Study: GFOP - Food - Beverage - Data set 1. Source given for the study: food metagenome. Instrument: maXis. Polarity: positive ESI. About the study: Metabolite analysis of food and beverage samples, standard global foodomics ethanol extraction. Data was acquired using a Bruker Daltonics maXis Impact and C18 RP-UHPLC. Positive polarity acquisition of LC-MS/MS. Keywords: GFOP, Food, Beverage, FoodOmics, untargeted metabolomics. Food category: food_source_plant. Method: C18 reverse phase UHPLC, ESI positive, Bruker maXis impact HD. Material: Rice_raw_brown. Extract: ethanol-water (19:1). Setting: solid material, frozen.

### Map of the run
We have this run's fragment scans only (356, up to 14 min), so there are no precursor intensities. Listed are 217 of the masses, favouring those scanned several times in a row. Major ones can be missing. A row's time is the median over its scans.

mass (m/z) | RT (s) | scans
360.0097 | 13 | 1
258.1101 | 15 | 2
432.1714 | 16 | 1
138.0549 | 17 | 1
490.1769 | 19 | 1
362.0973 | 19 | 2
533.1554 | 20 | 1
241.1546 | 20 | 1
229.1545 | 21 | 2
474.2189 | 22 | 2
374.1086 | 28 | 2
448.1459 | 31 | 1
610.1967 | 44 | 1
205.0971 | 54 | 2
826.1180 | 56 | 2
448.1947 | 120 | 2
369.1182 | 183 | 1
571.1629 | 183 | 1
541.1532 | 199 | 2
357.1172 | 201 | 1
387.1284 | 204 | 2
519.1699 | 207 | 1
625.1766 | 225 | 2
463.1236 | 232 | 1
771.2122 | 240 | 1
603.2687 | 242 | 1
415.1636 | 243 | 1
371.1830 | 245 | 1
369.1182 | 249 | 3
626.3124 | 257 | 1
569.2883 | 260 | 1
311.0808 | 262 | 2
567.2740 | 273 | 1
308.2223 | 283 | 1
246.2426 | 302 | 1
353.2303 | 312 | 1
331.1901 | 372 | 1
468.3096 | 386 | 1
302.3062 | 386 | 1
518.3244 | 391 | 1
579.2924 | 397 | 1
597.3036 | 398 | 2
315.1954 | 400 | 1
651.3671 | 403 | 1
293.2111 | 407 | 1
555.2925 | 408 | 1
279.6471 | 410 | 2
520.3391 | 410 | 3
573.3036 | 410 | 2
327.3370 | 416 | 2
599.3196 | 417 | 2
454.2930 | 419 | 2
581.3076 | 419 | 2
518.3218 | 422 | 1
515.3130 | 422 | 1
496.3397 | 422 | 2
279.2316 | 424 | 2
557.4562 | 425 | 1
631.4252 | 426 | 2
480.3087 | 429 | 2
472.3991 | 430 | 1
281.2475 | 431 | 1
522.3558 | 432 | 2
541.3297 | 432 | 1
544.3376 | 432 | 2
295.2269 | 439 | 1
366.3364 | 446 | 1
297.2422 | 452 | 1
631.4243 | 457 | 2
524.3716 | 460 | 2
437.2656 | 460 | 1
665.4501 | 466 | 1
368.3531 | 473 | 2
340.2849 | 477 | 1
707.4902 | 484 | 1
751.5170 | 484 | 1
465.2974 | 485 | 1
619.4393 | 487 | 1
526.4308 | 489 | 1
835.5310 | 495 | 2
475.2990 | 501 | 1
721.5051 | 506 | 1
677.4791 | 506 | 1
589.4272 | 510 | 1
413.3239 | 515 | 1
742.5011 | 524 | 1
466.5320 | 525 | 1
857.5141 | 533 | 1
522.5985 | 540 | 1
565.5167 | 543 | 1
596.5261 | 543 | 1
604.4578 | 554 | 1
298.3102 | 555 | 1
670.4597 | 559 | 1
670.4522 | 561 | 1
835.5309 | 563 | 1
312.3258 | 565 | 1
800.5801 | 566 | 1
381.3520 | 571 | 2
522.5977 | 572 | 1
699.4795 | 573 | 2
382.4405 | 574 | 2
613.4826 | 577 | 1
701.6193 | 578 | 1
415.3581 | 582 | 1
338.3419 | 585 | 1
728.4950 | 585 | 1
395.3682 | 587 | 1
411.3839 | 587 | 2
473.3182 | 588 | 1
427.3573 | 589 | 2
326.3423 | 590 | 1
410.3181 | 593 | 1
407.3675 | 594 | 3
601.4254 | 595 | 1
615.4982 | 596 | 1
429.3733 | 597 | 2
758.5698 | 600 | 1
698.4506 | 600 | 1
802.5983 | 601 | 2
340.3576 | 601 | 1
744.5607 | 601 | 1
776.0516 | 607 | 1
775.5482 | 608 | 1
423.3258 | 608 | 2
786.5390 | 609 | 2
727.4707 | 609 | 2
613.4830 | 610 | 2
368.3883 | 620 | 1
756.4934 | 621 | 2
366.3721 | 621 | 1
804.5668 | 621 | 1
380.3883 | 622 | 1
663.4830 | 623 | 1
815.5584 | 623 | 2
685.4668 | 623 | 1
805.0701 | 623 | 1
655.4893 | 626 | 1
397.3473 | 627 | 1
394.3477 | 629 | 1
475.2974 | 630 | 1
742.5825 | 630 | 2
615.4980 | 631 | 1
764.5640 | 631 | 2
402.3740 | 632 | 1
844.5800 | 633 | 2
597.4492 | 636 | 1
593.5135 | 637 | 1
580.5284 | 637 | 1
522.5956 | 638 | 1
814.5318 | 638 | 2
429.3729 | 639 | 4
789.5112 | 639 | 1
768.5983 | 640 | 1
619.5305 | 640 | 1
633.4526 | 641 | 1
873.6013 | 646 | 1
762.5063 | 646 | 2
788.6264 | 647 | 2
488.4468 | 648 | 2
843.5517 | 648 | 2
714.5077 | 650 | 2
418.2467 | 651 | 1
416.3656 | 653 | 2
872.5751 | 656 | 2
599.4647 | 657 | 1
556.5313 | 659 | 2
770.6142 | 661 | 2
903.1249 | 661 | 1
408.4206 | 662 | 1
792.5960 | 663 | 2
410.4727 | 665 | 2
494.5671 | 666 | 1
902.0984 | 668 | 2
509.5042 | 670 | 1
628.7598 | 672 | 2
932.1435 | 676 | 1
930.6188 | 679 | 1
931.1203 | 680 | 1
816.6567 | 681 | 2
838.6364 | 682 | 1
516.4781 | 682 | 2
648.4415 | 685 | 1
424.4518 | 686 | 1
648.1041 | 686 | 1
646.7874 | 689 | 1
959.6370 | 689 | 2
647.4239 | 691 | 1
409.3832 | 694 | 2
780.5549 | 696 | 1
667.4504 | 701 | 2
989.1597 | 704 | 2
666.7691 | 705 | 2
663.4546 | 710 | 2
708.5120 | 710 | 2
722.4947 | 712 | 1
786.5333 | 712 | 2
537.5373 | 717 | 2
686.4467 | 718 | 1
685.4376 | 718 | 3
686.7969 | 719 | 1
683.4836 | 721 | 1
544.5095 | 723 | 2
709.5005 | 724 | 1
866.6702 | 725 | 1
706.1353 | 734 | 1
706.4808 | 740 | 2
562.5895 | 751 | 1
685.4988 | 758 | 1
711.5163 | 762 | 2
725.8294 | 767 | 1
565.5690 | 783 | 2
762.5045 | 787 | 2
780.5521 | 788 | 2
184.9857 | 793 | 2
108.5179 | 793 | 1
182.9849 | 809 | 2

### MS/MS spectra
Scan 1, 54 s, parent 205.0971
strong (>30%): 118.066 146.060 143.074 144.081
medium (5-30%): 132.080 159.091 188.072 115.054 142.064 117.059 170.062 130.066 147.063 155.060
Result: Fragment formulas: 146.060 C9H8NO+, 144.081 C10H10N+, 118.066 C8H8N+. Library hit: Tryptophan; C11H12N2O2; [M+H]+; NC(Cc1c[nH]c2ccccc12)C(=O)O. Compound class: Organoheterocyclic compounds / Indoles and derivatives.

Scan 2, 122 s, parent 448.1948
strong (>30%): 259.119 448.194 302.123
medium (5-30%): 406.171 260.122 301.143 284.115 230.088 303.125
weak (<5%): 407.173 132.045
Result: Fragments: 284.115 C14H14N5O2+, 259.119 C13H15N4O2+, 230.088 C7H12N5O4+, 132.045 C8H6NO+. Tentatively NC1=NC2NCC(CNc3ccc(C(=O)NC(CCC(=O)O)C(=O)O)cc3)NC2C(=O)N1 (C19H25N7O6, [M+H]+). Estimated probability 0.59. Likely class: Carboxylic acids and derivatives.
Candidates for C19H25N7O6 [M+H]+, with the chance of each:
  NC1=NC2NCC(CNc3ccc(C(=O)NC(CCC(=O)O)C(=O)O)cc3)NC2C(=O)N1 0.59
  not listed 0.41

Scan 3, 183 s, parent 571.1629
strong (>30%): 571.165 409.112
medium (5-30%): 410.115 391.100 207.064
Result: Fragment formulas: 409.112 C17H22NaO10+, 391.100 C17H20NaO9+, 207.064 C9H12NaO4+. Sibiricose A6, COc1cc(C=CC(=O)OC2C(O)C(CO)OC2(CO)OC2OC(CO)C(O)C(O)C2O)cc(OC)c1O or a close isomer (C23H32O15, [M+Na]+). Estimated probability 0.90. Likely class: Cinnamic acids and derivatives.

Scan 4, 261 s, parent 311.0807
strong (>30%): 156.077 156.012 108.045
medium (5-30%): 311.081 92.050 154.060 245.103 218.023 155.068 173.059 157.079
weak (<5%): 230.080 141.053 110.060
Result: Assigned ions: 156.077 C6H10N3O2+, 156.012 C6H6NO2S+, 108.045 C6H6NO+. [M+H]+ of C12H14N4O4S, probably Sulfadimethoxine, COc1cc(NS(=O)(=O)c2ccc(N)cc2)nc(OC)n1. Estimated probability 0.79. Likely class: Benzene and substituted derivatives.
Candidates for C12H14N4O4S [M+H]+, with the chance of each:
  Sulfadimethoxine, COc1cc(NS(=O)(=O)c2ccc(N)cc2)nc(OC)n1 0.79
  sulphamoprine, COc1cc(OC)nc(NS(=O)(=O)c2ccc(N)cc2)n1 0.09
  Sulfadoxine, COc1ncnc(NS(=O)(=O)c2ccc(N)cc2)c1OC 0.05
  not listed 0.07

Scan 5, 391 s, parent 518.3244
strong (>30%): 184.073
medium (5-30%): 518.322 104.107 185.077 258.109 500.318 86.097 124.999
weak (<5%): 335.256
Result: Fragments: 184.073 C5H15NO4P+, 124.999 C2H6O4P+, 104.107 C5H14NO+, 86.097 C5H12N+. LPC 18:3, C26H48NO7P, [M+H]+; lysophosphatidylcholine by its class-specific fragments.

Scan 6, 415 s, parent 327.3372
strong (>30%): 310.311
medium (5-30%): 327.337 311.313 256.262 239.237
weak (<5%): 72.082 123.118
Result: Neutral losses: H3N (ammonia) to 310.311. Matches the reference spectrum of palmitoylputrescine. Formula C20H42N2O, ion [M+H]+, structure CCCCCCCCCCCCCCCC(=O)NCCCCN. Branching and double-bond position are not determined by this spectrum. Compound class: Fatty Acyls.

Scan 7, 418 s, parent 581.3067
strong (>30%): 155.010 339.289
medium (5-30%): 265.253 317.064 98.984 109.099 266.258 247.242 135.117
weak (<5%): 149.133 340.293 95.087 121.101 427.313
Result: Fragment formulas: 317.064 C9H18O10P+, 265.253 C18H33O+, 155.010 C3H8O5P+, 149.133 C11H17+, 135.117 C10H15+, 98.984 H4O4P+. A weak lead: LPI 18:1, C27H51O12P, [M+H-H2O]+. Estimated probability 0.54.

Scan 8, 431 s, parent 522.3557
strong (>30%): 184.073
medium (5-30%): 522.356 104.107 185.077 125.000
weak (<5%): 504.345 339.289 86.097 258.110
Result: Fragment formulas: 184.073 C5H15NO4P+, 125.000 C2H6O4P+, 104.107 C5H14NO+. LPC 18:1, C26H52NO7P, [M+H]+; lysophosphatidylcholine by its class-specific fragments. The chain is known only by its carbons and double bonds.

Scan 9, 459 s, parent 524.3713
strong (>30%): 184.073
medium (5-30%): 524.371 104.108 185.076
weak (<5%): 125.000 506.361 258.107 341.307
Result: Assigned ions: 506.361 C26H53NO6P+, 184.073 C5H15NO4P+, 125.000 C2H6O4P+, 104.108 C5H14NO+. [M+H]+ of LPC 18:0, C26H54NO7P (rule-based lipid annotation).

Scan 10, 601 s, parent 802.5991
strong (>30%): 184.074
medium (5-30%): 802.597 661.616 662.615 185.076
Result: Likely the lipid PC 36:2;O (C44H84NO9P, [M+H]+). Estimated probability 0.89.

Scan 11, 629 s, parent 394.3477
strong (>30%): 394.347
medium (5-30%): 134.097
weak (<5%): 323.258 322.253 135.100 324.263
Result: Assigned ions: 322.253 C23H32N+, 134.097 C9H12N+. [M+H]+ of C28H43N, probably DODPA, CC(C)(C)CC(C)(C)c1ccc(Nc2ccc(C(C)(C)CC(C)(C)C)cc2)cc1. Estimated probability 0.71. Likely class: Benzene and substituted derivatives.
Candidates for C28H43N [M+H]+, with the chance of each:
  DODPA, CC(C)(C)CC(C)(C)c1ccc(Nc2ccc(C(C)(C)CC(C)(C)C)cc2)cc1 0.71
  CCCCCC(C)(C)c1ccc(Nc2ccc(C(C)(C)CCCCC)cc2)cc1 0.12
  CCC(C)(C)C(C)(C)c1ccc(Nc2ccc(C(C)(C)C(C)(C)CC)cc2)cc1 0.04
  not listed 0.13

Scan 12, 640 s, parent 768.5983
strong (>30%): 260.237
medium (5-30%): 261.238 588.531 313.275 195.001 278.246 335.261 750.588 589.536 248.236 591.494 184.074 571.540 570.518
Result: A weak lead: HexCer 38:3;O3, C44H81NO9, [M+H]+. Estimated probability 0.74.

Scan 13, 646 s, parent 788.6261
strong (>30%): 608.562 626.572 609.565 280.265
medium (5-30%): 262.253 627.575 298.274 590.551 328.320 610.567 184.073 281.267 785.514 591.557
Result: Assigned ions: 626.572 C38H76NO5+, 608.562 C38H74NO4+, 280.265 C18H34NO+. A weak lead: HexCer 38:1;O4, C44H85NO10, [M+H]+. Estimated probability 0.63.

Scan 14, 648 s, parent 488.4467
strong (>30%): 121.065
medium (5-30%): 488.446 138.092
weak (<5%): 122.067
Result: Tentatively N-Tetracosanoyltyramine, CCCCCCCCCCCCCCCCCCCCCCCC(=O)NCCc1ccc(O)cc1 or a related isomer (C32H57NO2, [M+H]+). Estimated probability 0.68. Likely class: Phenols.

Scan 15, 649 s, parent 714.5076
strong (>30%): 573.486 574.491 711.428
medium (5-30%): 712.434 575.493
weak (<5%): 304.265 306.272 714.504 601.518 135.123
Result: [M+H]+ of PE 34:3, C39H72NO8P (rule-based lipid annotation).

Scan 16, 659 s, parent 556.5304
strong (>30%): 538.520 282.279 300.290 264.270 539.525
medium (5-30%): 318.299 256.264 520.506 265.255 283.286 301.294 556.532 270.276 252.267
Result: Assigned ions: 538.520 C34H68NO3+, 300.290 C18H38NO2+, 282.279 C18H36NO+. Likely the lipid Cer 34:0;O3 (C34H69NO4, [M+H]+). Estimated probability 0.80.

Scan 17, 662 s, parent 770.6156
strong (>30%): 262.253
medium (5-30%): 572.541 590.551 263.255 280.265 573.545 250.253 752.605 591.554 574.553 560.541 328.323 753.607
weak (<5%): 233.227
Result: Peaks explained: 590.551 C38H72NO3+, 572.541 C38H70NO2+, 262.253 C18H32N+. Lipid HexCer 38:2;O3 (C44H83NO9, [M+H]+); chains and positions are not fixed. Estimated probability 0.99.

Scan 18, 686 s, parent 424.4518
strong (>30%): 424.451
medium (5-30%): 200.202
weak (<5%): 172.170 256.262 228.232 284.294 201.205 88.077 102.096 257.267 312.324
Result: Tentatively N-hexadecyldodecanamide, CCCCCCCCCCCCCCCCNC(=O)CCCCCCCCCCC or a related isomer (C28H57NO, [M+H]+). A better scan would help confirm this. Estimated probability 0.50.
Candidates for C28H57NO [M+H]+, with the chance of each:
  N-hexadecyldodecanamide, CCCCCCCCCCCCCCCCNC(=O)CCCCCCCCCCC 0.32
  N-dodecylhexadecanamide, CCCCCCCCCCCCCCCC(=O)NCCCCCCCCCCCC 0.21
  N-tetradecyltetradecanamide, CCCCCCCCCCCCCCNC(=O)CCCCCCCCCCCCC 0.15
  not listed 0.32

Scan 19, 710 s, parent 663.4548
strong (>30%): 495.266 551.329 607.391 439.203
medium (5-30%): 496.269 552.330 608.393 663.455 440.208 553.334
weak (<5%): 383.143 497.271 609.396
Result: Losses: C4H8 (butene) to 607.391. Tris(2,4-di-tert-butylphenyl)phosphate, C42H63O4P, [M+H]+, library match (level 2). SMILES CC(C)(C)c1ccc(OP(=O)(Oc2ccc(C(C)(C)C)cc2C(C)(C)C)Oc2ccc(C(C)(C)C)cc2C(C)(C)C)c(C(C)(C)C)c1. Compound class: Organic phosphoric acids and derivatives.

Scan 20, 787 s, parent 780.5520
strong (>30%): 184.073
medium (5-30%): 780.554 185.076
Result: Fragments are those of a phosphatidylcholine. Mass fits PC 36:5, C44H78NO8P, as [M+H]+.

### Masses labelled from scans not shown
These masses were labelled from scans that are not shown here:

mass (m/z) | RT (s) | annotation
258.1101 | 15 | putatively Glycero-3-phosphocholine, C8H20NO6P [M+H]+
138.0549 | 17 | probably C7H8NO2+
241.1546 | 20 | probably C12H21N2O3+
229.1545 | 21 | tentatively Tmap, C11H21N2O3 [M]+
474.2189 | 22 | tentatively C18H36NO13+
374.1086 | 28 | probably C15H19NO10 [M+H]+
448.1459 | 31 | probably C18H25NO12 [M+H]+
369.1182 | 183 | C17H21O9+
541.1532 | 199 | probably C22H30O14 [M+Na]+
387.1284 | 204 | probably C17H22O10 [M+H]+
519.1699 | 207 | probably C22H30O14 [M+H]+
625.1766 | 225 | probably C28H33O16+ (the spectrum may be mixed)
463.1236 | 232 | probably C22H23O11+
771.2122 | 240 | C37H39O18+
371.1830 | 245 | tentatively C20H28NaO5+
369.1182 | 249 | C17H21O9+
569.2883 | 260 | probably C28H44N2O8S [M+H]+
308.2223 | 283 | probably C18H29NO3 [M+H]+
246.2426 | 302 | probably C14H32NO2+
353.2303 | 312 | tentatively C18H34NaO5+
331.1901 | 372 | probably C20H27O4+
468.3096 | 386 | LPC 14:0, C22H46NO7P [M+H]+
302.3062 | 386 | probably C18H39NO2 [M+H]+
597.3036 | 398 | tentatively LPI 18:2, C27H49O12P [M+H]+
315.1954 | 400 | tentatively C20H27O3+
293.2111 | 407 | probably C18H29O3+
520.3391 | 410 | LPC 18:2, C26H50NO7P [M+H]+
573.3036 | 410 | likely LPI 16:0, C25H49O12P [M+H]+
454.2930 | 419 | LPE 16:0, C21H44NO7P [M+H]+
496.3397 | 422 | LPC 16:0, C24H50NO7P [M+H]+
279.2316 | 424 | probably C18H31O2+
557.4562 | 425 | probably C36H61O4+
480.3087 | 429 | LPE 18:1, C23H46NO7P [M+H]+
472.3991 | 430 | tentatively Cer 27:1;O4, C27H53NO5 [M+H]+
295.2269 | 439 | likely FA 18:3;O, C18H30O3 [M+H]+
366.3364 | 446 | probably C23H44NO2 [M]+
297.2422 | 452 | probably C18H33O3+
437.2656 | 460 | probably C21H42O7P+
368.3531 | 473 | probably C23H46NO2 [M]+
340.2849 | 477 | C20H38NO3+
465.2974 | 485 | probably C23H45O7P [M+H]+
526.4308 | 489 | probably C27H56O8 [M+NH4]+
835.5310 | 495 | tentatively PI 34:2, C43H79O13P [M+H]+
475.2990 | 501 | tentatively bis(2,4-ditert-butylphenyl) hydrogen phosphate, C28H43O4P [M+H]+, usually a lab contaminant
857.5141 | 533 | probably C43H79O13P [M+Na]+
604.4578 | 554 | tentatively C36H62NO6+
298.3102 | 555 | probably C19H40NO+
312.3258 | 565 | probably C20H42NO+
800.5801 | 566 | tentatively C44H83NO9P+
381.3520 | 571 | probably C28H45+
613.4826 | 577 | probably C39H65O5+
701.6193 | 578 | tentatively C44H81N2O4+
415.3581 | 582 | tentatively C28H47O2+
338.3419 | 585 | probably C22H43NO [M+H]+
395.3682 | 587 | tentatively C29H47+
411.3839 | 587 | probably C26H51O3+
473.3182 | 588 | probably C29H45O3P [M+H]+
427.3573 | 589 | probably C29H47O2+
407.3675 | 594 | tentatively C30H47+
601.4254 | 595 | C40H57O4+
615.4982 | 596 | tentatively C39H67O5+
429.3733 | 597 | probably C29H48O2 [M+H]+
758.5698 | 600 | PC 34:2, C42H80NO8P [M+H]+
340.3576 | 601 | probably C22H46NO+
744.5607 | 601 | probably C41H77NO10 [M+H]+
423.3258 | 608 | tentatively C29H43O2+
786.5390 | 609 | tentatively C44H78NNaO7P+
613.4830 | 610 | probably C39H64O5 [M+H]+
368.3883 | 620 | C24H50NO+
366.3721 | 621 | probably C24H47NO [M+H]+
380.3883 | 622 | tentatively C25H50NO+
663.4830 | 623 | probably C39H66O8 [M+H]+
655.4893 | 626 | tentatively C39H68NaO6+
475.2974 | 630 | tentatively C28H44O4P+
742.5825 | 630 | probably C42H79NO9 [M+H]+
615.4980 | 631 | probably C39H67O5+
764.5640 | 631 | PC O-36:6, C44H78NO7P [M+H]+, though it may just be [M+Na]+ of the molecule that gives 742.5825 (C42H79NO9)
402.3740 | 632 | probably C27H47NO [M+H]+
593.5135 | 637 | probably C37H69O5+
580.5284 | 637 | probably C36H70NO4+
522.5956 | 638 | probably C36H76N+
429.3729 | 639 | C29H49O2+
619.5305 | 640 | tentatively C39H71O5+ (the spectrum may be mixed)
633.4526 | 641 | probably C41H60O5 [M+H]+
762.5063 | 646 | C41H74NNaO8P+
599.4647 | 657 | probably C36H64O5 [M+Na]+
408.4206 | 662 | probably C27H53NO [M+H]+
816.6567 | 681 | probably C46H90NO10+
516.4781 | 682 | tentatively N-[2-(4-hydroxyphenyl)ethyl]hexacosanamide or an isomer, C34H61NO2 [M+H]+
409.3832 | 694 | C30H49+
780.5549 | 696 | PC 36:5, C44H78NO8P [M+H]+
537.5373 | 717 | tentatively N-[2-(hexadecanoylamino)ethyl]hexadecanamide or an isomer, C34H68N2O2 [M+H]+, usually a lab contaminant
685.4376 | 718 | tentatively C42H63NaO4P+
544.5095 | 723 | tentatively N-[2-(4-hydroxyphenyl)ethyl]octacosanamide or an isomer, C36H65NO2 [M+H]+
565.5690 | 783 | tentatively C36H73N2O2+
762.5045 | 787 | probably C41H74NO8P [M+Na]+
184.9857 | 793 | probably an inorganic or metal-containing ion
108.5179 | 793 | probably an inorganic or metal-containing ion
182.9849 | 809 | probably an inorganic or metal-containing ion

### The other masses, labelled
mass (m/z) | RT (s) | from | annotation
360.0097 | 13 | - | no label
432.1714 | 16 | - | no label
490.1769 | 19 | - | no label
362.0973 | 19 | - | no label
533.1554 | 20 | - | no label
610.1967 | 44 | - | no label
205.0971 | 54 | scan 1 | putatively Tryptophan, C11H12N2O2 [M+H]+
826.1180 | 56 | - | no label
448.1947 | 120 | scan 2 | tentatively NC1=NC2NCC(CNc3ccc(C(=O)NC(CCC(=O)O)C(=O)O)cc3)NC2C(=O)N1, C19H25N7O6 [M+H]+
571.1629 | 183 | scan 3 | Sibiricose A6 or an isomer, C23H32O15 [M+Na]+
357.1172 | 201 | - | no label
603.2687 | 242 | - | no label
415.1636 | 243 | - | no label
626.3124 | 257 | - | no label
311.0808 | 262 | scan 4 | likely Sulfadimethoxine, C12H14N4O4S [M+H]+, often an added standard
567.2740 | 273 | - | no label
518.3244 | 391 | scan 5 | LPC 18:3, C26H48NO7P [M+H]+
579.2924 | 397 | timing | probably [M+H-H2O]+ of the molecule that gives 597.3036 (tentatively LPI 18:2)
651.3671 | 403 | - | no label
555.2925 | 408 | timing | probably [M+H-H2O]+ of the molecule that gives 573.3036 (likely LPI 16:0)
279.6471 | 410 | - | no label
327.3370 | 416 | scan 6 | putatively palmitoylputrescine or an isomer, C20H42N2O [M+H]+
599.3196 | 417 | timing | probably [M+H]+ of the molecule that gives 581.3076 (tentatively LPI 18:1)
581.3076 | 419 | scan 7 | tentatively LPI 18:1, C27H51O12P [M+H-H2O]+
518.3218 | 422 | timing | probably [M+Na]+ of the molecule that gives 496.3397 (LPC 16:0)
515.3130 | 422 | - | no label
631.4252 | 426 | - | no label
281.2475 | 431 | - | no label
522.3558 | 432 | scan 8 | LPC 18:1, C26H52NO7P [M+H]+
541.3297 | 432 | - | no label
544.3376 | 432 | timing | probably [M+Na]+ of the molecule that gives 522.3558 (LPC 18:1)
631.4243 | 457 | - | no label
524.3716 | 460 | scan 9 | LPC 18:0, C26H54NO7P [M+H]+
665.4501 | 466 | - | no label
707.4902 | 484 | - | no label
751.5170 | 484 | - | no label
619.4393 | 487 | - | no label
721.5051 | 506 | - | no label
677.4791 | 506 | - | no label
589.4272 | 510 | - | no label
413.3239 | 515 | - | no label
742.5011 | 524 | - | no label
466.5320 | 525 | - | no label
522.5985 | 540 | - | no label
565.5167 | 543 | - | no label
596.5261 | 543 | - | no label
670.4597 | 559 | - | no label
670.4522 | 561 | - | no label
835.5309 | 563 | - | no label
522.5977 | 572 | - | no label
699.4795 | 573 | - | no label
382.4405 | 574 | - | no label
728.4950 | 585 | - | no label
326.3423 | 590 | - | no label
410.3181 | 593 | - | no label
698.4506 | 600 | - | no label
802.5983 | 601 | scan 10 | likely PC 36:2;O, C44H84NO9P [M+H]+
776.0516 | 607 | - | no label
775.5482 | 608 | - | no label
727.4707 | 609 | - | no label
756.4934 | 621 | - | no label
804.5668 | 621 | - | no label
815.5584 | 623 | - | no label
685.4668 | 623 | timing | probably [M+Na]+ of the molecule that gives 663.4830 (C39H66O8)
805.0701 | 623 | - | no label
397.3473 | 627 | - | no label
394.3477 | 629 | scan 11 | likely DODPA, C28H43N [M+H]+, usually a lab contaminant
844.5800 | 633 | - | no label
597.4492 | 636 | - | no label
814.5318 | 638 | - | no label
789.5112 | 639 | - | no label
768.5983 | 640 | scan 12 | tentatively HexCer 38:3;O3, C44H81NO9 [M+H]+
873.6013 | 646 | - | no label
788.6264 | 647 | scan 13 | tentatively HexCer 38:1;O4, C44H85NO10 [M+H]+
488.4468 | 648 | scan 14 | tentatively N-Tetracosanoyltyramine or an isomer, C32H57NO2 [M+H]+
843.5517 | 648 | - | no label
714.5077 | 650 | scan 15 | PE 34:3, C39H72NO8P [M+H]+
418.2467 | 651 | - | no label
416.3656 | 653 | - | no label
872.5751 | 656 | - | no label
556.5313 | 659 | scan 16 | likely Cer 34:0;O3, C34H69NO4 [M+H]+
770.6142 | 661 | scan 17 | HexCer 38:2;O3, C44H83NO9 [M+H]+
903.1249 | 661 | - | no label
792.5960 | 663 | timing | probably [M+Na]+ of the molecule that gives 770.6142 (HexCer 38:2;O3)
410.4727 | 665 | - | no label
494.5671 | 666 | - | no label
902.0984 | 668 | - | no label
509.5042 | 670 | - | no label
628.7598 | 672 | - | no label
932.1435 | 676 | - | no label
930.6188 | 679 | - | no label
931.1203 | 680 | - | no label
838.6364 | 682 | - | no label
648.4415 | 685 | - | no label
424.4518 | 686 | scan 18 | tentatively N-hexadecyldodecanamide or an isomer, C28H57NO [M+H]+
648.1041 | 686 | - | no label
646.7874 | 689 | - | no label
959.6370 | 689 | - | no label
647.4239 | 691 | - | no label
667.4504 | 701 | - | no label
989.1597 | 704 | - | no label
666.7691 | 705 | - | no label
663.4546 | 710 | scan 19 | putatively Tris(2,4-di-tert-butylphenyl)phosphate, C42H63O4P [M+H]+, usually a lab contaminant
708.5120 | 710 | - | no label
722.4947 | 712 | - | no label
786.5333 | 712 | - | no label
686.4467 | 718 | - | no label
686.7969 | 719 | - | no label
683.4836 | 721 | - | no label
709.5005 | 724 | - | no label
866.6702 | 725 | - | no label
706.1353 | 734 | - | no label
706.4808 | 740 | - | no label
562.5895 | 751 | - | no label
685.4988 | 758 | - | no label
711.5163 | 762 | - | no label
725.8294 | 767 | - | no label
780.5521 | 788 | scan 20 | PC 36:5, C44H78NO8P [M+H]+

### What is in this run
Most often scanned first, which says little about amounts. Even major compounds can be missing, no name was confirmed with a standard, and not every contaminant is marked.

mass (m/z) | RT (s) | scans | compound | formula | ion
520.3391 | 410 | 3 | LPC 18:2 | C26H50NO7P | [M+H]+
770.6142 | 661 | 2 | HexCer 38:2;O3 | C44H83NO9 | [M+H]+
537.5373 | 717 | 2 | tentatively N-[2-(hexadecanoylamino)ethyl]hexadecanamide or an isomer, usually a lab contaminant | C34H68N2O2 | [M+H]+
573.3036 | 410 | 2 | likely LPI 16:0 | C25H49O12P | [M+H]+
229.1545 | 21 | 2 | tentatively Tmap | C11H21N2O3 | [M]+
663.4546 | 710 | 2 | putatively Tris(2,4-di-tert-butylphenyl)phosphate, usually a lab contaminant | C42H63O4P | [M+H]+
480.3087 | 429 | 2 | LPE 18:1 | C23H46NO7P | [M+H]+
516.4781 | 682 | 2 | tentatively N-[2-(4-hydroxyphenyl)ethyl]hexacosanamide or an isomer | C34H61NO2 | [M+H]+
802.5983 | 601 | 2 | likely PC 36:2;O | C44H84NO9P | [M+H]+
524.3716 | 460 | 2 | LPC 18:0 | C26H54NO7P | [M+H]+
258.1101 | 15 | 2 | putatively Glycero-3-phosphocholine | C8H20NO6P | [M+H]+
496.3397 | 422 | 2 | LPC 16:0 | C24H50NO7P | [M+H]+
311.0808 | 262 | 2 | likely Sulfadimethoxine, often an added standard | C12H14N4O4S | [M+H]+
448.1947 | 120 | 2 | tentatively NC1=NC2NCC(CNc3ccc(C(=O)NC(CCC(=O)O)C(=O)O)cc3)NC2C(=O)N1 | C19H25N7O6 | [M+H]+
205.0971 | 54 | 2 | putatively Tryptophan | C11H12N2O2 | [M+H]+
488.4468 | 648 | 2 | tentatively N-Tetracosanoyltyramine or an isomer | C32H57NO2 | [M+H]+
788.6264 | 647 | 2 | tentatively HexCer 38:1;O4 | C44H85NO10 | [M+H]+
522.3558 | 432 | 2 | LPC 18:1 | C26H52NO7P | [M+H]+
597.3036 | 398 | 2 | tentatively LPI 18:2 | C27H49O12P | [M+H]+
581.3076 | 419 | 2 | tentatively LPI 18:1 | C27H51O12P | [M+H-H2O]+
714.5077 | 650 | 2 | PE 34:3 | C39H72NO8P | [M+H]+
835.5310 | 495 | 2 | tentatively PI 34:2 | C43H79O13P | [M+H]+
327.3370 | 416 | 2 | putatively palmitoylputrescine or an isomer | C20H42N2O | [M+H]+
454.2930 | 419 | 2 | LPE 16:0 | C21H44NO7P | [M+H]+
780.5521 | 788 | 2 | PC 36:5 | C44H78NO8P | [M+H]+
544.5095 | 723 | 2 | tentatively N-[2-(4-hydroxyphenyl)ethyl]octacosanamide or an isomer | C36H65NO2 | [M+H]+
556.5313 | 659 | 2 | likely Cer 34:0;O3 | C34H69NO4 | [M+H]+
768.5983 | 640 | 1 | tentatively HexCer 38:3;O3 | C44H81NO9 | [M+H]+
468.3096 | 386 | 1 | LPC 14:0 | C22H46NO7P | [M+H]+
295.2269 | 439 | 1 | likely FA 18:3;O | C18H30O3 | [M+H]+
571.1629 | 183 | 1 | Sibiricose A6 or an isomer | C23H32O15 | [M+Na]+
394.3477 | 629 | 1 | likely DODPA, usually a lab contaminant | C28H43N | [M+H]+
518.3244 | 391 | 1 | LPC 18:3 | C26H48NO7P | [M+H]+
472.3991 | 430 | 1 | tentatively Cer 27:1;O4 | C27H53NO5 | [M+H]+
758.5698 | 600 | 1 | PC 34:2 | C42H80NO8P | [M+H]+
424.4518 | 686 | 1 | tentatively N-hexadecyldodecanamide or an isomer | C28H57NO | [M+H]+
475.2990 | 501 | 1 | tentatively bis(2,4-ditert-butylphenyl) hydrogen phosphate, usually a lab contaminant | C28H43O4P | [M+H]+